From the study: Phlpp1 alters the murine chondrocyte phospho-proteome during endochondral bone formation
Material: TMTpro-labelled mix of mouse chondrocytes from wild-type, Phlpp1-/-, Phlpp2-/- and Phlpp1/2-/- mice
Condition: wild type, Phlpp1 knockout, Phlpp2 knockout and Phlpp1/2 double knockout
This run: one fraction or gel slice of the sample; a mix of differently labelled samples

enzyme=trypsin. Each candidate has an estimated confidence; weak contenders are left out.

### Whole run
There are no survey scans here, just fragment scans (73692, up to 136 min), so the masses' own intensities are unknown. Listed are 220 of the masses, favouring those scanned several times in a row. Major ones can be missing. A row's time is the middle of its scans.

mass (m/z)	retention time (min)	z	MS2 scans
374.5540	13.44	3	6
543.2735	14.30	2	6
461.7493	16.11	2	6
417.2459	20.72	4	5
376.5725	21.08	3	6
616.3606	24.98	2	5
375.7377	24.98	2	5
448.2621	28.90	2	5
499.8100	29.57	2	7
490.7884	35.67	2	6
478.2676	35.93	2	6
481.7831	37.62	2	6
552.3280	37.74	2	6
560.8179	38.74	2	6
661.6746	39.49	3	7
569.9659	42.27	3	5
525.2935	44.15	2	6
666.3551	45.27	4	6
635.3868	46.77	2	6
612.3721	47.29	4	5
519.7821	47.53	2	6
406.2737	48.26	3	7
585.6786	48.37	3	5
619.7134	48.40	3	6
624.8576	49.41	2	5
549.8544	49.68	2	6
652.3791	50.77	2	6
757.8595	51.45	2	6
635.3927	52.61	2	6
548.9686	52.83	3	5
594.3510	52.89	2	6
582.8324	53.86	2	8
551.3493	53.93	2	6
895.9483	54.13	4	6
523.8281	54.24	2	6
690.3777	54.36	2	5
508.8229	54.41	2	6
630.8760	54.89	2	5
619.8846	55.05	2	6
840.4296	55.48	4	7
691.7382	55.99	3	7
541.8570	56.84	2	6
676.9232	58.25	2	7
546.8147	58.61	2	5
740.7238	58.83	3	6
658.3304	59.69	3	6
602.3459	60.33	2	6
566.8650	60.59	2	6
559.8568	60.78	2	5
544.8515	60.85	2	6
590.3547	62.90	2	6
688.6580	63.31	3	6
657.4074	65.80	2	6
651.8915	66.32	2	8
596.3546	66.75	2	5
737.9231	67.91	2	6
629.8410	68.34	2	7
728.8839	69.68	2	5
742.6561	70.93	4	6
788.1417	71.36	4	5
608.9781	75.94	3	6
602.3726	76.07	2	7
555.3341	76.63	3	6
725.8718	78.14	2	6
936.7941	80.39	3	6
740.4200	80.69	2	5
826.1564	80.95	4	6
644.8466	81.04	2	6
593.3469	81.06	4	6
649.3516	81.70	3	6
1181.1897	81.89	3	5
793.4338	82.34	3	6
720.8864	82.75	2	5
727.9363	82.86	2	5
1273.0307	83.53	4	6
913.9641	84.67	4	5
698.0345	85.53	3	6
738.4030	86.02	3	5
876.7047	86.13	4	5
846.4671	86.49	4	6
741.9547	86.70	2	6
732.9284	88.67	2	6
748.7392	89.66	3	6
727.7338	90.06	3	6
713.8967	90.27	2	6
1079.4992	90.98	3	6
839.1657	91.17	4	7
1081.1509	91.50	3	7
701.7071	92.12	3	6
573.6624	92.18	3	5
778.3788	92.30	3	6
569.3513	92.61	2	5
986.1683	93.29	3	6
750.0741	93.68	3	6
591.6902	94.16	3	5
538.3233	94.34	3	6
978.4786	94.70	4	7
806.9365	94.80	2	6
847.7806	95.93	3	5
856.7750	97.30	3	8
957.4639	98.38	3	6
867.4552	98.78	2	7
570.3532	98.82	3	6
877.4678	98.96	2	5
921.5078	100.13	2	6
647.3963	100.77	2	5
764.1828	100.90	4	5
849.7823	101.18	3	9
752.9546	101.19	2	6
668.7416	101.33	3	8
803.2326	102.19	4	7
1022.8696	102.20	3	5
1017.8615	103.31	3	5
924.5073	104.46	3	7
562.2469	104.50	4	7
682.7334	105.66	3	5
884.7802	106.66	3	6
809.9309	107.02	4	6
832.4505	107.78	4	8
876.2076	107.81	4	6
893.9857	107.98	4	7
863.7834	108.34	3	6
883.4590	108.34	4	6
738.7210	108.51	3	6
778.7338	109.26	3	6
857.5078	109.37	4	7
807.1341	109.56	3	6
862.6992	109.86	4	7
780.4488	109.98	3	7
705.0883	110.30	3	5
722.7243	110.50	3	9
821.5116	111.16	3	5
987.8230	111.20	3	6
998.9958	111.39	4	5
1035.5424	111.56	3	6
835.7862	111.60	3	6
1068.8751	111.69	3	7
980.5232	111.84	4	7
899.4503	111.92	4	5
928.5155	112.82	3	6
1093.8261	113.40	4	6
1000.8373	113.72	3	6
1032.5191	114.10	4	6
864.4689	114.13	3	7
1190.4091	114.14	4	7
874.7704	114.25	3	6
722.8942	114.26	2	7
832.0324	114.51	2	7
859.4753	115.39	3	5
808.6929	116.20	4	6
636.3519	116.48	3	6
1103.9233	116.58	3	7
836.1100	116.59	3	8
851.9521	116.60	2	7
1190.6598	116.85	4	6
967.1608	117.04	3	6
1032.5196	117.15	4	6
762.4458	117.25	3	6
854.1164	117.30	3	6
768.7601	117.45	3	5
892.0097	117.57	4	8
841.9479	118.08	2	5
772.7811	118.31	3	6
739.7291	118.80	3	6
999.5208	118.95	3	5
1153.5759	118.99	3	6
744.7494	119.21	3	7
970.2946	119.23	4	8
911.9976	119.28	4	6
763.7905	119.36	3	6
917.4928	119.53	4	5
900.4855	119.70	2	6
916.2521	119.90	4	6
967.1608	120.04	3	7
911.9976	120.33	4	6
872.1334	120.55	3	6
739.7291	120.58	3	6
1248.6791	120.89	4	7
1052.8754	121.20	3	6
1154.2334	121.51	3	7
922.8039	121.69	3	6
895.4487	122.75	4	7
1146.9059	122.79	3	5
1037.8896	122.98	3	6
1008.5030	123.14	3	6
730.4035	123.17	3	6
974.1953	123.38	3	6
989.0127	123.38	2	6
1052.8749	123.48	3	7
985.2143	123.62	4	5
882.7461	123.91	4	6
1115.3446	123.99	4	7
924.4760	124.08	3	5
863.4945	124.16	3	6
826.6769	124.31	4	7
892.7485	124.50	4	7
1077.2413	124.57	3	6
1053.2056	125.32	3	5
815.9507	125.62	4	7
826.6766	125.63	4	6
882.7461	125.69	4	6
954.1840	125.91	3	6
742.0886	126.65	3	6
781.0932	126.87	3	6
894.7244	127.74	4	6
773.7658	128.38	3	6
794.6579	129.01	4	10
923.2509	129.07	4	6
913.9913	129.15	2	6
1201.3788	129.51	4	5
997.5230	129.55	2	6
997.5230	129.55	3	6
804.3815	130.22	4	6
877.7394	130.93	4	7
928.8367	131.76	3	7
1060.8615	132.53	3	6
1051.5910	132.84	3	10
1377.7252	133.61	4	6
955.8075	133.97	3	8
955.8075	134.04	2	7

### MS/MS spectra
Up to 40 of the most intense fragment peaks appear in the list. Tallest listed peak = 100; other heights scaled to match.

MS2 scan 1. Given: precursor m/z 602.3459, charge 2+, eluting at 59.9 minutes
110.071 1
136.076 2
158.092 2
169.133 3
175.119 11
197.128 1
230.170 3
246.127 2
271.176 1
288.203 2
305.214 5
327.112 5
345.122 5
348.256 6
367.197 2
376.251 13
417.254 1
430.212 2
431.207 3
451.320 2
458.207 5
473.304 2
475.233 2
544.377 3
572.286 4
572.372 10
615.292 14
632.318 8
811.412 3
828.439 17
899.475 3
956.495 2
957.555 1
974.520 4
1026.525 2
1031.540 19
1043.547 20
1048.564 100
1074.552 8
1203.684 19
Interpretation: [+304.2071]-APVPSC[+57.0215]LR
Conf.: confident
Not ruled out: none in contention
Fragment annotation: 158.092 is y1-NH3; 175.119 is y1; 271.176 is y2-NH3; 288.203 is y2; 305.214 is whole tag; 327.112 is internal PSC[+57.0215]-H2O; 345.122 is internal PSC[+57.0215]; 348.256 is a1; 376.251 is b1; 431.207 is y3-NH3; 458.207 is internal PSC[+57.0215]L; 473.304 is b2; 544.377 is a3; 572.372 is b3; 615.292 is y5-NH3; 632.318 is y5; 811.412 is y7-NH3; 828.439 is y7; 1203.684 is precursor

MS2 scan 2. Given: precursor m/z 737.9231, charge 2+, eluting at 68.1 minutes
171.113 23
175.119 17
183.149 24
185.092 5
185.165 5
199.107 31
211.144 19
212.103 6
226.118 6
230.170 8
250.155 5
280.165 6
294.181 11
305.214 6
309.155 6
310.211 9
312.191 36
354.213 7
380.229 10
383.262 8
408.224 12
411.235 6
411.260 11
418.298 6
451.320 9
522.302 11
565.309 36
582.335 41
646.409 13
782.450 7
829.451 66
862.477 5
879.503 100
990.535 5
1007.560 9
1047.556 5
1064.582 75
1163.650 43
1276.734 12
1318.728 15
Interpretation: TPIVGQPSIPGGPVR
Conf.: confident
Not ruled out: none in contention
Fragment annotation: 171.113 is a2; 175.119 is y1; 183.149 is internal PI-CO; 185.092 is internal PS; 199.107 is b2; 211.144 is internal PI; 212.103 is internal PGG; 226.118 is internal QP; 294.181 is b3-H2O; 309.155 is internal PGGP; 310.211 is internal PIV; 312.191 is b3; 354.213 is y3-NH3; 383.262 is a4; 408.224 is internal PGGPV; 411.235 is y4-NH3; 411.260 is b4; 565.309 is y6-NH3; 582.335 is y6; 782.450 is y8; 862.477 is y9-NH3; 879.503 is y9; 990.535 is y10-NH3; 1007.560 is y10; 1047.556 is y11-NH3; 1064.582 is y11; 1163.650 is y12; 1276.734 is y13

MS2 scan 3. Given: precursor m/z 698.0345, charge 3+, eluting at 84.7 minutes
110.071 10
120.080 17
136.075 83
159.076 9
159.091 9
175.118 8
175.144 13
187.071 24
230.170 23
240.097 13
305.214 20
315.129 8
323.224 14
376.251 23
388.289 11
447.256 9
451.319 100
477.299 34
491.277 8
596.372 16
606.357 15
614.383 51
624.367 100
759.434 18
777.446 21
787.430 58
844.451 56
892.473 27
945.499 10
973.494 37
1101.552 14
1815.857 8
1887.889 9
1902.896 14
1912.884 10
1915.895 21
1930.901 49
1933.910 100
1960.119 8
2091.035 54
Interpretation: [+304.2071]-ATFYGEQVDYYK[+304.2071]
Conf.: confident
Not ruled out: none in contention
Fragment annotation: 120.080 is imm F; 136.075 is imm Y; 159.076 is internal GE-CO; 187.071 is internal GE; 305.214 is whole tag; 315.129 is internal GEQ; 376.251 is b1; 451.319 is y1; 477.299 is b2; 596.372 is a3; 606.357 is b3-H2O; 614.383 is y2; 624.367 is b3; 759.434 is y3-H2O; 777.446 is y3; 787.430 is b4; 844.451 is b5; 892.473 is y4; 945.499 is a6; 973.494 is b6; 1101.552 is b7

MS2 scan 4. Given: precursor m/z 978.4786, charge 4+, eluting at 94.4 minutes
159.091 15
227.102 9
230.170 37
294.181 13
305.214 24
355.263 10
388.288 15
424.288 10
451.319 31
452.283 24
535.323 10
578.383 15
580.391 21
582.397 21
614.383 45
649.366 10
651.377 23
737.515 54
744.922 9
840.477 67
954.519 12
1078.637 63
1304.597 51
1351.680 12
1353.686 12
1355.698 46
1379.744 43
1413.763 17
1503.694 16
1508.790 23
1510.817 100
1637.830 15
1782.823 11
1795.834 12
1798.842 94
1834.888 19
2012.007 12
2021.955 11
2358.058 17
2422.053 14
Interpretation: [+304.2071]-K[+304.2071]PEDWDEEM[+15.9949]DGEWEPPVIQNPEYK[+304.2071] and a sodium ion in place of a proton (+21.982 Da), position not fixed by the fragments
Conf.: unlikely
Not ruled out: none in contention
Fragment annotation: 159.091 is imm W; 294.181 is internal PPV; 305.214 is whole tag; 451.319 is y1; 535.323 is internal PPVIQ; 614.383 is y2; 649.366 is internal PPVIQN; 737.515 is b1; 744.922 is y10(2+); 840.477 is y4; 954.519 is y5; 1078.637 is b4; 1379.744 is b6; 1508.790 is b7; 1637.830 is b8; 2012.007 is y14; 2021.955 is b12-CH4SO

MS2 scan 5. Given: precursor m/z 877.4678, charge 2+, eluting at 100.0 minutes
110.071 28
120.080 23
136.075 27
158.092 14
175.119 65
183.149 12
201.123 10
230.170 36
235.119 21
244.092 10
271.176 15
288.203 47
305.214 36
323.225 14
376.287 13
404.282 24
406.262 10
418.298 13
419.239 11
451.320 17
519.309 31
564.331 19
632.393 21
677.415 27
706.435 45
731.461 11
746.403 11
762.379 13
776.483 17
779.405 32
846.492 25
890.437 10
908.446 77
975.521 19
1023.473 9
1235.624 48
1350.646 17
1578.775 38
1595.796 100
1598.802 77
Interpretation: [+304.2071]-VDLVDENFTELR
Conf.: confident
Not ruled out: none in contention
Fragment annotation: 120.080 is imm F; 158.092 is y1-NH3; 175.119 is y1; 244.092 is internal EN; 271.176 is y2-NH3; 288.203 is y2; 305.214 is whole tag; 376.287 is a1; 404.282 is b1; 519.309 is b2; 632.393 is b3; 731.461 is b4; 762.379 is y6-NH3; 779.405 is y6; 846.492 is b5; 890.437 is y7-H2O; 908.446 is y7; 1023.473 is y8; 1235.624 is y10; 1350.646 is y11

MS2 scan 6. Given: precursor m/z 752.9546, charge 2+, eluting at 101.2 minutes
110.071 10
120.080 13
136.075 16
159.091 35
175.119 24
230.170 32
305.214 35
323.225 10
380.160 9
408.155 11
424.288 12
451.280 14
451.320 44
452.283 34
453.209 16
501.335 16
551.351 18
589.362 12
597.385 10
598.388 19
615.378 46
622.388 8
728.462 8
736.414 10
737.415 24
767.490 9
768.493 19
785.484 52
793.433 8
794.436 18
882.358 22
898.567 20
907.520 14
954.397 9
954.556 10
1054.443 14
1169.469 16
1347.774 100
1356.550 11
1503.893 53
Interpretation: [+304.2071]-FVADGIFK[+304.2071]
Conf.: confident
Not ruled out: none in contention
Fragment annotation: 120.080 is imm F; 305.214 is whole tag; 424.288 is a1; 451.320 is y1; 452.283 is b1; 551.351 is b2; 598.388 is y2; 622.388 is b3; 737.415 is b4; 768.493 is y4; 794.436 is b5; 907.520 is b6; 954.556 is y6

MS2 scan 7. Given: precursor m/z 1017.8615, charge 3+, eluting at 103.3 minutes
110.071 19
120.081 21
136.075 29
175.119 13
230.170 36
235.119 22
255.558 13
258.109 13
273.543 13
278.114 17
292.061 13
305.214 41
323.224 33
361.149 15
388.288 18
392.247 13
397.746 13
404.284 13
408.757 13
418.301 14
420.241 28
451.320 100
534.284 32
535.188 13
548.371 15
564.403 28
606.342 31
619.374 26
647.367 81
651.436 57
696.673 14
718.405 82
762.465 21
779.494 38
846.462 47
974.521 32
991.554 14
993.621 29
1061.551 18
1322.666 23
Interpretation: [+304.2071]-DNLAQQSFNMEQANYTIQSLK[+304.2071]
Conf.: confident
Not ruled out: none in contention
Fragment annotation: 120.081 is imm F; 136.075 is imm Y; 258.109 is internal EQ; 278.114 is internal NY; 305.214 is whole tag; 392.247 is a1; 420.241 is b1; 451.320 is y1; 534.284 is b2; 564.403 is y2; 619.374 is a3; 647.367 is b3; 651.436 is y3; 718.405 is b4; 762.465 is y4-NH3; 779.494 is y4; 846.462 is b5; 974.521 is b6; 993.621 is y6; 1061.551 is b7; 1322.666 is b9

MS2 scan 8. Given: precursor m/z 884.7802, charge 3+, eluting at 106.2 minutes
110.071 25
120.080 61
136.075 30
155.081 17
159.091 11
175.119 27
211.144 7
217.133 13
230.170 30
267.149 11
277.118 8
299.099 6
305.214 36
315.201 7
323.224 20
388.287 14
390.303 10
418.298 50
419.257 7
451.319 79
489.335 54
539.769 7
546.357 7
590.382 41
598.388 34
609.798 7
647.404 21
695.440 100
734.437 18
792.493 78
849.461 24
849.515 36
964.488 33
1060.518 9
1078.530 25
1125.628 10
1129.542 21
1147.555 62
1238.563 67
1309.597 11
Interpretation: [+304.2071]-LATGSDDNC[+57.0215]AAFFEGPPFK[+304.2071]
Conf.: confident
Not ruled out: none in contention
Fragment annotation: 120.080 is imm F; 155.081 is internal GP; 277.118 is internal FE; 305.214 is whole tag; 390.303 is a1; 418.298 is b1; 451.319 is y1; 489.335 is b2; 590.382 is b3; 598.388 is y2; 647.404 is b4; 695.440 is y3; 734.437 is b5; 792.493 is y4; 849.461 is b6; 849.515 is y5; 964.488 is b7; 1060.518 is b8-H2O; 1078.530 is b8; 1125.628 is y7; 1238.563 is b9; 1309.597 is b10

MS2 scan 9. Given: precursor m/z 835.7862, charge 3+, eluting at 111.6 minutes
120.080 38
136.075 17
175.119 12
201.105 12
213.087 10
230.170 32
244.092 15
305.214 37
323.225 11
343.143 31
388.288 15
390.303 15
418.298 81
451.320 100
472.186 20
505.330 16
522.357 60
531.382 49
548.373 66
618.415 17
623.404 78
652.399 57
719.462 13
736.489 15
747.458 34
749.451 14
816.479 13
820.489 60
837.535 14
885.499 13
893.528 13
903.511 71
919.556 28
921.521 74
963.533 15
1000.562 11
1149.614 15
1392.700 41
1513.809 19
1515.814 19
Interpretation: [+304.2071]-LISESSPMNEFETLTAK[+304.2071]
Conf.: confident
Not ruled out: none in contention
Fragment annotation: 120.080 is imm F; 244.092 is internal NE; 305.214 is whole tag; 343.143 is internal PMN; 390.303 is a1; 418.298 is b1; 451.320 is y1; 472.186 is internal PMNE; 505.330 is y2-NH3; 522.357 is y2; 531.382 is b2; 618.415 is b3; 623.404 is y3; 719.462 is y4-NH3; 736.489 is y4; 747.458 is b4; 816.479 is b5-H2O; 837.535 is y5; 893.528 is a6; 903.511 is b6-H2O; 921.521 is b6; 1000.562 is b7-H2O; 1149.614 is b8; 1392.700 is b10

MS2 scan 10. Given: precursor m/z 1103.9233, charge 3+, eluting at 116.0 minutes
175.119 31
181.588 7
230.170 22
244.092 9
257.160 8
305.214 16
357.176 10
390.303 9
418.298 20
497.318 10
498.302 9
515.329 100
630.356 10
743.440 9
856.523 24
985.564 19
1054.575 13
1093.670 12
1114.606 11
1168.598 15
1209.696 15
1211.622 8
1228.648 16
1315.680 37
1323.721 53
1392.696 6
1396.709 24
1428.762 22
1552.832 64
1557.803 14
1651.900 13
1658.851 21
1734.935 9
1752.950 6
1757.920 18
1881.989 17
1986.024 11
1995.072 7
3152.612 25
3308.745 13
Interpretation: [+304.2071]-LEDK[+304.2071]DDLDVTELSNEELLDQLVR
Conf.: confident
Not ruled out: none in contention
Fragment annotation: 175.119 is y1; 244.092 is internal NE; 257.160 is y2-NH3; 305.214 is whole tag; 357.176 is internal LDQ; 390.303 is a1; 418.298 is b1; 497.318 is y4-H2O; 498.302 is y4-NH3; 515.329 is y4; 630.356 is y5; 743.440 is y6; 856.523 is y7; 985.564 is y8; 1114.606 is y9; 1209.696 is b5; 1211.622 is y10-NH3; 1228.648 is y10; 1315.680 is y11; 1428.762 is y12; 1552.832 is b8; 1557.803 is y13; 1651.900 is b9; 1658.851 is y14; 1734.935 is b10-H2O; 1752.950 is b10; 1757.920 is y15; 1881.989 is b11; 1986.024 is y17; 1995.072 is b12

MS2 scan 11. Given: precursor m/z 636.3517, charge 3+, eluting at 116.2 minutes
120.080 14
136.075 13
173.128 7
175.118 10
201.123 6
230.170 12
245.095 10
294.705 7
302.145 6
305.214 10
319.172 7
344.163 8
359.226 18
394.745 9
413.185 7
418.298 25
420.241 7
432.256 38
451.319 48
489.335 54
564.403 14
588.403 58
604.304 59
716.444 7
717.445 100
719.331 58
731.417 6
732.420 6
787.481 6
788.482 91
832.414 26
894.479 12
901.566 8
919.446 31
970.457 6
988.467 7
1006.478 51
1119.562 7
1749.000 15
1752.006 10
Interpretation: [+304.2071]-LAVEALSSLDGDLSGR
Conf.: confident
Not ruled out: none in contention
Fragment annotation: 173.128 is internal LS-CO; 175.118 is y1; 201.123 is internal LS; 302.145 is y3-NH3; 305.214 is whole tag; 319.172 is y3; 418.298 is b1; 432.256 is y4; 489.335 is b2; 588.403 is b3; 604.304 is y6; 717.445 is b4; 719.331 is y7; 788.482 is b5; 832.414 is y8; 901.566 is b6; 919.446 is y9; 988.467 is y10-H2O; 1006.478 is y10; 1119.562 is y11

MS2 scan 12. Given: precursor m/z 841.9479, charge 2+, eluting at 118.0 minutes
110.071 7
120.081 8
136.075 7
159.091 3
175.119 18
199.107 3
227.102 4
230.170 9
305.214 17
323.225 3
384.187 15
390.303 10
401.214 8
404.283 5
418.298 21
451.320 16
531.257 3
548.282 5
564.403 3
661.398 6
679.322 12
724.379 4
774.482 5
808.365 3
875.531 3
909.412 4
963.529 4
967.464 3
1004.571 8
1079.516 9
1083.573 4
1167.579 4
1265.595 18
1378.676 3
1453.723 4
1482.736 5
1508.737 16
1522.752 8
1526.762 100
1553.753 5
Interpretation: [+304.2071]-LWGLTEMFPER
Conf.: confident
Not ruled out: none in contention
Fragment annotation: 120.081 is imm F; 159.091 is imm W; 175.119 is y1; 199.107 is internal PE-CO; 227.102 is internal PE; 305.214 is whole tag; 384.187 is y3-NH3; 390.303 is a1; 401.214 is y3; 418.298 is b1; 531.257 is y4-NH3; 548.282 is y4; 661.398 is b3; 679.322 is y5; 774.482 is b4; 808.365 is y6; 875.531 is b5; 909.412 is y7; 1004.571 is b6; 1079.516 is y9; 1265.595 is y10

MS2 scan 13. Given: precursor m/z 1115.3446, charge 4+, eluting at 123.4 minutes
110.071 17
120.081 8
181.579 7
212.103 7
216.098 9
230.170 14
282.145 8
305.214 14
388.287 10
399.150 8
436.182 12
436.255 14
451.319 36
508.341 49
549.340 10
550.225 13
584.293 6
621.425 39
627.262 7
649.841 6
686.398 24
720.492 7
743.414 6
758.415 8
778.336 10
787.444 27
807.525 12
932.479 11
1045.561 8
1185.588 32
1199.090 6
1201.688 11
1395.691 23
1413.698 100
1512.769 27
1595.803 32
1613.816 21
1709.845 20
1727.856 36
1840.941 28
Interpretation: [+304.2071]-MIHTPDADLDVTNILQADEPTTLATNTLDLNSVLGK[+304.2071]
Conf.: probable
Not ruled out: none in contention
Fragment annotation: 110.071 is imm H; 216.098 is internal TN; 305.214 is whole tag; 399.150 is internal PDAD; 436.255 is b1; 451.319 is y1; 508.341 is y2; 549.340 is b2; 584.293 is b8-H2O(2+); 621.425 is y3; 627.262 is internal PDADLD; 649.841 is b9(2+); 686.398 is b3; 720.492 is y4; 787.444 is b4; 807.525 is y5; 1185.588 is b8; 1199.090 is b19(2+); 1395.691 is b10-H2O; 1413.698 is b10; 1512.769 is b11; 1595.803 is b12-H2O; 1613.816 is b12; 1709.845 is b13-H2O; 1727.856 is b13; 1840.941 is b14

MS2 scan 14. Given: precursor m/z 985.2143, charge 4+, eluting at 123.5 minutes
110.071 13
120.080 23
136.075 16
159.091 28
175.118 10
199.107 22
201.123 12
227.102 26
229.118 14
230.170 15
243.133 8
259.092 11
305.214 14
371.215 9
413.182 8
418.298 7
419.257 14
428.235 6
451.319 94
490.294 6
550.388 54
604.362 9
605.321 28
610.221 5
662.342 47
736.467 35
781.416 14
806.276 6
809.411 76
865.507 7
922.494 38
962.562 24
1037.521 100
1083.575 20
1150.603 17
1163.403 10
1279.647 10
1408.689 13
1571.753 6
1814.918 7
Interpretation: [+304.2071]-NADGFIDLEEYIGDMYSHDGNADEPEWVK[+304.2071]
Conf.: confident
Not ruled out: none in contention
Fragment annotation: 110.071 is imm H; 120.080 is imm F; 136.075 is imm Y; 159.091 is imm W; 199.107 is internal EP-CO; 201.123 is internal ID-CO; 227.102 is internal EP; 229.118 is internal ID; 243.133 is internal LE; 259.092 is internal EE; 305.214 is whole tag; 413.182 is internal PEW; 419.257 is b1; 451.319 is y1; 490.294 is b2; 550.388 is y2; 605.321 is b3; 662.342 is b4; 736.467 is y3; 781.416 is a5; 809.411 is b5; 865.507 is y4; 922.494 is b6; 962.562 is y5; 1037.521 is b7; 1150.603 is b8; 1279.647 is b9; 1408.689 is b10; 1571.753 is b11

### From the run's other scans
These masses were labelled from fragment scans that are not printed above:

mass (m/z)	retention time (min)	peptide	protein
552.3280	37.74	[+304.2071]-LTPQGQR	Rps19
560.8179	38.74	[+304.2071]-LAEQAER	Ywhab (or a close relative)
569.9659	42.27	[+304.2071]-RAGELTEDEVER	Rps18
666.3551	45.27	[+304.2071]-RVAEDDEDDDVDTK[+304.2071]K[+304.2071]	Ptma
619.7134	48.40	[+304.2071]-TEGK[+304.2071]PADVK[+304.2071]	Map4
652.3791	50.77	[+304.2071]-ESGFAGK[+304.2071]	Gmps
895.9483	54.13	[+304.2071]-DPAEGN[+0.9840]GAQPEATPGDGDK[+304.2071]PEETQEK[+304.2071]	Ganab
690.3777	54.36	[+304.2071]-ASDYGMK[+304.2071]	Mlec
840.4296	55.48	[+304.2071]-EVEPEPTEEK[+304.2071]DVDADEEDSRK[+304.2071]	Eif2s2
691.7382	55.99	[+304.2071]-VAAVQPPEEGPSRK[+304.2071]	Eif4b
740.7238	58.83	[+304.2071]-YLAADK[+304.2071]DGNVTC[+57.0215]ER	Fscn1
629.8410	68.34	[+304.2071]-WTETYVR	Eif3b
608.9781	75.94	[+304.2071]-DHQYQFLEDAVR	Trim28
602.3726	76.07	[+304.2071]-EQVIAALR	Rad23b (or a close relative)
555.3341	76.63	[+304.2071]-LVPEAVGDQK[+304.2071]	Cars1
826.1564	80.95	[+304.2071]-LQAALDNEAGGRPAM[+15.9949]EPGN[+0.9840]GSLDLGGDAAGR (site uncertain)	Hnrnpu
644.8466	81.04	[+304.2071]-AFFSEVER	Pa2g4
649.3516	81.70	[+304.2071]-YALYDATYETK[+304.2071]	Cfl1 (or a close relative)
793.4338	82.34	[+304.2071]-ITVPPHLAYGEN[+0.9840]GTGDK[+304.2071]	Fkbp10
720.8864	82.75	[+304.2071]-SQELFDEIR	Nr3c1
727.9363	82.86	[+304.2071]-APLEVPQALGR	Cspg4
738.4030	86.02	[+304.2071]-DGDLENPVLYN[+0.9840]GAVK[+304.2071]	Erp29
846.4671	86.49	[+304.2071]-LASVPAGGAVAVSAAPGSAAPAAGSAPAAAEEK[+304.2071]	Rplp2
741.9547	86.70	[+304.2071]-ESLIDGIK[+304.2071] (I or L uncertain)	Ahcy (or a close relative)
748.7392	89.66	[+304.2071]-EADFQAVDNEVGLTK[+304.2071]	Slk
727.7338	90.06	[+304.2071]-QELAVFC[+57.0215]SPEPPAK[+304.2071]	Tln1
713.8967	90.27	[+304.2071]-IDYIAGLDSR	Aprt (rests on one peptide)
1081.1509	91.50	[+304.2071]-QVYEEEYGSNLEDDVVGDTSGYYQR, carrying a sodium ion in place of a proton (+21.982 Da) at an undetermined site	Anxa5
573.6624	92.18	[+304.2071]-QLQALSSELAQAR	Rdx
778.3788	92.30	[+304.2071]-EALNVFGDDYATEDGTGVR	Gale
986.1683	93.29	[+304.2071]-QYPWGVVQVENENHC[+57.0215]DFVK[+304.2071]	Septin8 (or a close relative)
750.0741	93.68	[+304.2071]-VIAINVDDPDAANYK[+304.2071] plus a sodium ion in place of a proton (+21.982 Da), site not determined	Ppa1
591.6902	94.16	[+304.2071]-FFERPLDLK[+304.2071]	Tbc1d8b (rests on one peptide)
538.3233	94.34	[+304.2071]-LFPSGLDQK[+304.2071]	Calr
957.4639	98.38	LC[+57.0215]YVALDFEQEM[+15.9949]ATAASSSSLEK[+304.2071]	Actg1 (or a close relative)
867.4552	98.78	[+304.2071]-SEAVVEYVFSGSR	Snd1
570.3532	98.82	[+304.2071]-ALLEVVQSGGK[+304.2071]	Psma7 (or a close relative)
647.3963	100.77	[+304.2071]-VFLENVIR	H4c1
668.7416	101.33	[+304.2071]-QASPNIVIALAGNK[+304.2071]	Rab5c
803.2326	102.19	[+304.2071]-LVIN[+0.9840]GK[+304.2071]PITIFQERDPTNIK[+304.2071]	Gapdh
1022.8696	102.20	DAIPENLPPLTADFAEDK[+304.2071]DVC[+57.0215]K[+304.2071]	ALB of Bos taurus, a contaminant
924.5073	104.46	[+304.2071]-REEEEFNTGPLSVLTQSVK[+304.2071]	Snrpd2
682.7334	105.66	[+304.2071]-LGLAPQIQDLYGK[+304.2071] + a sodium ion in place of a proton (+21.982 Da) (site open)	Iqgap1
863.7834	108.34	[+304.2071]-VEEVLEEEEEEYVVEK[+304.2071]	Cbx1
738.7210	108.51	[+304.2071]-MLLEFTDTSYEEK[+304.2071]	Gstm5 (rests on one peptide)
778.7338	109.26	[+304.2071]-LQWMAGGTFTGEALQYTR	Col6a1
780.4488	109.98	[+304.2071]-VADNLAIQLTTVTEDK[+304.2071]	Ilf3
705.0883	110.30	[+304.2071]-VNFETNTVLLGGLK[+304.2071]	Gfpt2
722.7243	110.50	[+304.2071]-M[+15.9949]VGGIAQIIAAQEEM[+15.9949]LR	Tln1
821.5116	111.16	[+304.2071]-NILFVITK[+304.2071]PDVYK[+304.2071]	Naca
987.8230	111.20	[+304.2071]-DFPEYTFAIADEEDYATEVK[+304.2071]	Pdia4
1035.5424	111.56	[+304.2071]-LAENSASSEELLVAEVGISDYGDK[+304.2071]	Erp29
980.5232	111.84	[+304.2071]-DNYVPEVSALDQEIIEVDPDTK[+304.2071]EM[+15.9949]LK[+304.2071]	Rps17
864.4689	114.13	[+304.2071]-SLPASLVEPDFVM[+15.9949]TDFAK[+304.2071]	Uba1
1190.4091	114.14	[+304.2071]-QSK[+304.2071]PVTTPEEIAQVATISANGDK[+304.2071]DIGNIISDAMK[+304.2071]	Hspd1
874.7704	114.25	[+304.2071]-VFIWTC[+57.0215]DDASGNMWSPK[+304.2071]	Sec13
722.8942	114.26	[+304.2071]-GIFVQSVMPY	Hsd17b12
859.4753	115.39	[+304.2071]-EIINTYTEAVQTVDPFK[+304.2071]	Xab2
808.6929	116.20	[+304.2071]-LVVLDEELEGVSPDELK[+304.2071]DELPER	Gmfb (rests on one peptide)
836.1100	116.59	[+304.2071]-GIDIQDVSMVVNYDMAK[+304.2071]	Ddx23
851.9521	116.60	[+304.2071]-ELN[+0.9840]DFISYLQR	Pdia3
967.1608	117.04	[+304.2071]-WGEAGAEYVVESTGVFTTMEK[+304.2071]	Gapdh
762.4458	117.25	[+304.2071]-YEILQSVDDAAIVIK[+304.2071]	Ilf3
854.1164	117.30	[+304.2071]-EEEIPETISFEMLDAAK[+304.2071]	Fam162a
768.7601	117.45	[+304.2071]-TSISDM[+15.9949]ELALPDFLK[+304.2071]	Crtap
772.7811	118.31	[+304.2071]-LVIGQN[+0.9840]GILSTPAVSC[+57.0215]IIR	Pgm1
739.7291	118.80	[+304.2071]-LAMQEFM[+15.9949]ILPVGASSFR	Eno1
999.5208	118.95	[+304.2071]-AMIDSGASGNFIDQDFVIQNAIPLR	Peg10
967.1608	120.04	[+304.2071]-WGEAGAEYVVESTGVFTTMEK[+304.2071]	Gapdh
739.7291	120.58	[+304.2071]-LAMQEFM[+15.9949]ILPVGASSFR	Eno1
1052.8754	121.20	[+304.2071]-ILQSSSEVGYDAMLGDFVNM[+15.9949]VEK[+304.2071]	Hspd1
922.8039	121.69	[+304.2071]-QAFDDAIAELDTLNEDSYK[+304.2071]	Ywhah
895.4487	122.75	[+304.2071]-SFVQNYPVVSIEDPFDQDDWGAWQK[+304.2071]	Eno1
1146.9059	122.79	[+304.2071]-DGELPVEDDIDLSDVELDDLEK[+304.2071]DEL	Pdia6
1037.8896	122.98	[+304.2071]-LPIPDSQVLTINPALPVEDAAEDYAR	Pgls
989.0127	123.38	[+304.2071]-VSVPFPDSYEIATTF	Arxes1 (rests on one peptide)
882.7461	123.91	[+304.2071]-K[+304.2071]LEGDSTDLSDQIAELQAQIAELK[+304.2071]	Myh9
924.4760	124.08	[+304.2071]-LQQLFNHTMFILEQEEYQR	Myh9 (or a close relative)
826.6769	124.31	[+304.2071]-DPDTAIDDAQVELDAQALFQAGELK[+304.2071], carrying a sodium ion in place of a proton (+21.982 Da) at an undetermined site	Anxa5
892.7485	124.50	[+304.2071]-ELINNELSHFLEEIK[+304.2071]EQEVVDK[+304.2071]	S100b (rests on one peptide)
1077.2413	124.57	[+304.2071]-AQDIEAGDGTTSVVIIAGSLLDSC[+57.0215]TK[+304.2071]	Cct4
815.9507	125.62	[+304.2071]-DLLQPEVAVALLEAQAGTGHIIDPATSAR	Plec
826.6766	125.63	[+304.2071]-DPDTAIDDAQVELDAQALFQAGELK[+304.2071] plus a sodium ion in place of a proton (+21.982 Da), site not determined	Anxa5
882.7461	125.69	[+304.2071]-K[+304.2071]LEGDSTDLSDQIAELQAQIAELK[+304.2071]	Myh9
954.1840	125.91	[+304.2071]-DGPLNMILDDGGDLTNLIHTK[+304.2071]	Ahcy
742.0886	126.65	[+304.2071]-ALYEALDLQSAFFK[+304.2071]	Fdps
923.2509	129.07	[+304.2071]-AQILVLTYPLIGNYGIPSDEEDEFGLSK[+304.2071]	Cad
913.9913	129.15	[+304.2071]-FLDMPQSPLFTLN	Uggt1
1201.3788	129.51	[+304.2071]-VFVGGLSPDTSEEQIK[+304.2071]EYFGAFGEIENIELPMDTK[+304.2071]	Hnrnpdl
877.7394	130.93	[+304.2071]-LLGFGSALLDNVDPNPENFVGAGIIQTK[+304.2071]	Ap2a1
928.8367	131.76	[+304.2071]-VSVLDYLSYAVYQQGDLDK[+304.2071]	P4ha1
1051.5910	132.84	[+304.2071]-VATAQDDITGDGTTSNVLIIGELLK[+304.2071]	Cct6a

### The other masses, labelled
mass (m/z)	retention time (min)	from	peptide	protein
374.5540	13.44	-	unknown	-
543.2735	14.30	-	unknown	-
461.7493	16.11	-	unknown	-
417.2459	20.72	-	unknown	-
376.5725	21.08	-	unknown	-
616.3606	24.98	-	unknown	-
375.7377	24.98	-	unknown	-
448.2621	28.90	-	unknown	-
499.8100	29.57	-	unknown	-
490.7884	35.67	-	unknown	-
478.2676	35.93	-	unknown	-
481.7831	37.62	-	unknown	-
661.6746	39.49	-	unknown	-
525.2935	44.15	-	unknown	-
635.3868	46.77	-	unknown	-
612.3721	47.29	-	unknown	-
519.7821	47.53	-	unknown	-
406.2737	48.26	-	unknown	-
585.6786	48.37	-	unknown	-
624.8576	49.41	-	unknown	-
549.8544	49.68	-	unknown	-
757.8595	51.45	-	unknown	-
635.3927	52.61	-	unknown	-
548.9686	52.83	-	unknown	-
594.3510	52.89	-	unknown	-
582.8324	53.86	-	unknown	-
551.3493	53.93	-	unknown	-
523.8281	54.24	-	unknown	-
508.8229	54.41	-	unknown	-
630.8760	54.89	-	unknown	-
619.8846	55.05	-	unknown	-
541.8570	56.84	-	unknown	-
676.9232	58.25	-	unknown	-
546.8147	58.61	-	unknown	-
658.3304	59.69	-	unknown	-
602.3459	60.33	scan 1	[+304.2071]-APVPSC[+57.0215]LR	Cspg4
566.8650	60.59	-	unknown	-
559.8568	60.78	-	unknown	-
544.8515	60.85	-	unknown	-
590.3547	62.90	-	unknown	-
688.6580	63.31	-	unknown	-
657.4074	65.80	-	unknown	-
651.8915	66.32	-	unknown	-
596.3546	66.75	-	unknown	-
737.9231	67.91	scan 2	TPIVGQPSIPGGPVR	AHSG of Bos taurus, a contaminant
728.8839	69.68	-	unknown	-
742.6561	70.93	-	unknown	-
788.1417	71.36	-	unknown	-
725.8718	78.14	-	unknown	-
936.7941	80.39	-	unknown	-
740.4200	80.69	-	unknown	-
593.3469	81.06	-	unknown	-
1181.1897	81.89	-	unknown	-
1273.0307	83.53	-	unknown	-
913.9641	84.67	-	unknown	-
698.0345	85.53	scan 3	[+304.2071]-ATFYGEQVDYYK[+304.2071]	Iqgap1
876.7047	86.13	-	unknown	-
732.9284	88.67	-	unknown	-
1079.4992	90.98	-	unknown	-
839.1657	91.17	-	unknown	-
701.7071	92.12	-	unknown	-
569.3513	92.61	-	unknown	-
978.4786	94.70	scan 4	[+304.2071]-K[+304.2071]PEDWDEEM[+15.9949]DGEWEPPVIQNPEYK[+304.2071] and a sodium ion in place of a proton (+21.982 Da), position not fixed by the fragments (only a guess)	Calr, if the peptide is right
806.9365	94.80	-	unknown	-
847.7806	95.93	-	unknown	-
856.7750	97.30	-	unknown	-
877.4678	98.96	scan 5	[+304.2071]-VDLVDENFTELR	Ube2k
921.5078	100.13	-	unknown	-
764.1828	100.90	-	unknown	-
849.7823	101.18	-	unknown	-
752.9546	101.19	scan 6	[+304.2071]-FVADGIFK[+304.2071]	Rps3
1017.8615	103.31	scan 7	[+304.2071]-DNLAQQSFNMEQANYTIQSLK[+304.2071]	Chmp5
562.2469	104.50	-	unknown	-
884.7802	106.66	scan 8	[+304.2071]-LATGSDDNC[+57.0215]AAFFEGPPFK[+304.2071]	Wdr1
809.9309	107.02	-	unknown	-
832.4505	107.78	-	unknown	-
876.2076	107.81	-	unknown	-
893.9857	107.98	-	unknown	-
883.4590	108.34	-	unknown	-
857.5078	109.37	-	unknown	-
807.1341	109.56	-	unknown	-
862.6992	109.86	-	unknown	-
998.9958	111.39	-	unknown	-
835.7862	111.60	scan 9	[+304.2071]-LISESSPMNEFETLTAK[+304.2071]	Kif21a
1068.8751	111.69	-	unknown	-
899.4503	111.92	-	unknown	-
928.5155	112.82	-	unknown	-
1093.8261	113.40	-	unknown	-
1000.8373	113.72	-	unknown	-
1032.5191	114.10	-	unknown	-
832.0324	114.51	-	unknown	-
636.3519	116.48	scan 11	[+304.2071]-LAVEALSSLDGDLSGR	Ckb
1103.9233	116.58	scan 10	[+304.2071]-LEDK[+304.2071]DDLDVTELSNEELLDQLVR	Tmpo
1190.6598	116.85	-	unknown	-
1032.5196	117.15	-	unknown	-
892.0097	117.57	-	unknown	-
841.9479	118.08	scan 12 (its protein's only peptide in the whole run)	[+304.2071]-LWGLTEMFPER	Tomm22 (rests on one peptide)
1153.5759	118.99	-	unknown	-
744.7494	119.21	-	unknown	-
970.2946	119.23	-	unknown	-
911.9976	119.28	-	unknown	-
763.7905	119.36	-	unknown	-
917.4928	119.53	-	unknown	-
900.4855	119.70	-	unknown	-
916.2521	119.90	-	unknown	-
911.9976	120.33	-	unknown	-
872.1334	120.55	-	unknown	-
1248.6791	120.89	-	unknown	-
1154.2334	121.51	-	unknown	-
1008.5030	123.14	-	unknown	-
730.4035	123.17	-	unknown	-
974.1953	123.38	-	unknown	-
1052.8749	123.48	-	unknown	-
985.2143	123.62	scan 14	[+304.2071]-NADGFIDLEEYIGDMYSHDGNADEPEWVK[+304.2071]	Calu
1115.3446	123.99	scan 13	[+304.2071]-MIHTPDADLDVTNILQADEPTTLATNTLDLNSVLGK[+304.2071]	Aimp2
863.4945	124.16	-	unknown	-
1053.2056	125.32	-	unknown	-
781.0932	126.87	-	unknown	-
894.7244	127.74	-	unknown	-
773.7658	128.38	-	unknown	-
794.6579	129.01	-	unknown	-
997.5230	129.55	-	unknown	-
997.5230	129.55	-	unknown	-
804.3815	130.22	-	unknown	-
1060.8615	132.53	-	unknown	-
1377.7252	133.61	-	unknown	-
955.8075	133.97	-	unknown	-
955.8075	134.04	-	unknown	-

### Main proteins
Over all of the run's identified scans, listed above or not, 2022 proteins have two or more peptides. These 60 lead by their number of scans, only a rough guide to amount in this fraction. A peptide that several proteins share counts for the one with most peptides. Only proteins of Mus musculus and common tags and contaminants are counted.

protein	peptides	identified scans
Plectin (Plec, Q9QXS1)	57	131
Collagen alpha-3(VI) chain (Col6a3, E9PWQ3)	43	128
Annexin A5 (Anxa5, P48036)	18	127
AHNAK nucleoprotein (Ahnak, E9Q616)	49	126
Collagen alpha-1(II) chain (Col2a1, P28481)	39	122
Myosin-9 (Myh9, Q8VDD5)	28	113
Vimentin (Vim, P20152)	26	101
Endoplasmic reticulum chaperone BiP (Hspa5, P20029)	23	101
Actin, cytoplasmic 2 (Actg1, P63260) (or a close relative)	17	101
Protein disulfide-isomerase (P4hb, P09103)	23	99
Pyruvate kinase PKM (Pkm, P52480)	18	96
Alpha-enolase (Eno1, P17182)	20	95
Histone H4 (H4c1, P62806)	12	92
Elongation factor 2 (Eef2, P58252)	22	87
Heat shock cognate 71 kDa protein (Hspa8, P63017)	25	80
Filamin-B (Flnb, Q80X90)	27	78
Glyceraldehyde-3-phosphate dehydrogenase (Gapdh, P16858)	21	78
Calreticulin (Calr, P14211)	12	76
Alpha-actinin-4 (Actn4, P57780)	21	74
Filamin-A (Flna, Q8BTM8)	26	72
Heat shock protein HSP 90-beta (Hsp90ab1, P11499)	21	67
Keratin, type I cytoskeletal 9 (KRT9, P35527, Homo sapiens), a common contaminant	18	65
Keratin, type II cytoskeletal 1 (KRT1, P04264, Homo sapiens), a common contaminant	25	64
Alpha-2-macroglobulin (A2M, Q7SIH1, Bos taurus), a common contaminant	17	63
ATP synthase F(1) complex catalytic subunit beta, mitochondrial (Atp5f1b, P56480)	11	62
Cytoplasmic dynein 1 heavy chain 1 (Dync1h1, Q9JHU4)	29	60
Fibronectin (Fn1, P11276)	19	55
Transitional endoplasmic reticulum ATPase (Vcp, Q01853)	14	55
Fructose-bisphosphate aldolase A (Aldoa, P05064)	12	55
Phosphoglycerate kinase 1 (Pgk1, P09411)	15	53
Moesin (Msn, P26041)	19	52
Prolyl 4-hydroxylase subunit alpha-1 (P4ha1, Q60715)	10	52
Elongation factor 1-alpha 1 (Eef1a1, P10126)	22	51
Heat shock 70 kDa protein 4 (Hspa4, Q61316)	14	48
Talin-1 (Tln1, P26039)	23	47
Protein disulfide-isomerase A4 (Pdia4, P08003)	13	46
60 kDa heat shock protein, mitochondrial (Hspd1, P63038)	10	46
Trypsin (P00761, Sus scrofa), a common contaminant	13	45
Protein disulfide-isomerase A3 (Pdia3, P27773)	12	45
Endoplasmin (Hsp90b1, P08113)	17	44
Ras GTPase-activating-like protein IQGAP1 (Iqgap1, Q9JKF1)	18	43
L-lactate dehydrogenase A chain (Ldha, P06151)	10	43
14-3-3 protein epsilon (Ywhae, P62259)	5	43
Prelamin-A/C (Lmna, P48678)	15	42
Eukaryotic initiation factor 4A-I (Eif4a1, P60843)	14	42
Bifunctional glutamate/proline--tRNA ligase (Eprs1, Q8CGC7)	12	42
Collagen alpha-1(XI) chain (Col11a1, Q61245)	23	41
Staphylococcal nuclease domain-containing protein 1 (Snd1, Q78PY7)	17	41
Heat shock protein HSP 90-alpha (Hsp90aa1, P07901)	10	40
Nucleophosmin (Npm1, Q61937)	7	39
Albumin (ALB, P02769, Bos taurus), a common contaminant	17	38
Nucleolin (Ncl, P09405)	12	38
Fatty acid synthase (Fasn, P19096)	21	37
Aggrecan core protein (Acan, Q61282)	14	37
Heterogeneous nuclear ribonucleoprotein U (Hnrnpu, Q8VEK3)	13	37
Cofilin-1 (Cfl1, P18760)	7	37
Peptidyl-prolyl cis-trans isomerase B (Ppib, P24369)	7	37
Clathrin heavy chain 1 (Cltc, Q68FD5)	16	36
Alpha-1-antiproteinase (SERPINA1, P34955, Bos taurus), a common contaminant	12	36
Peptidyl-prolyl cis-trans isomerase A (Ppia, P17742)	8	36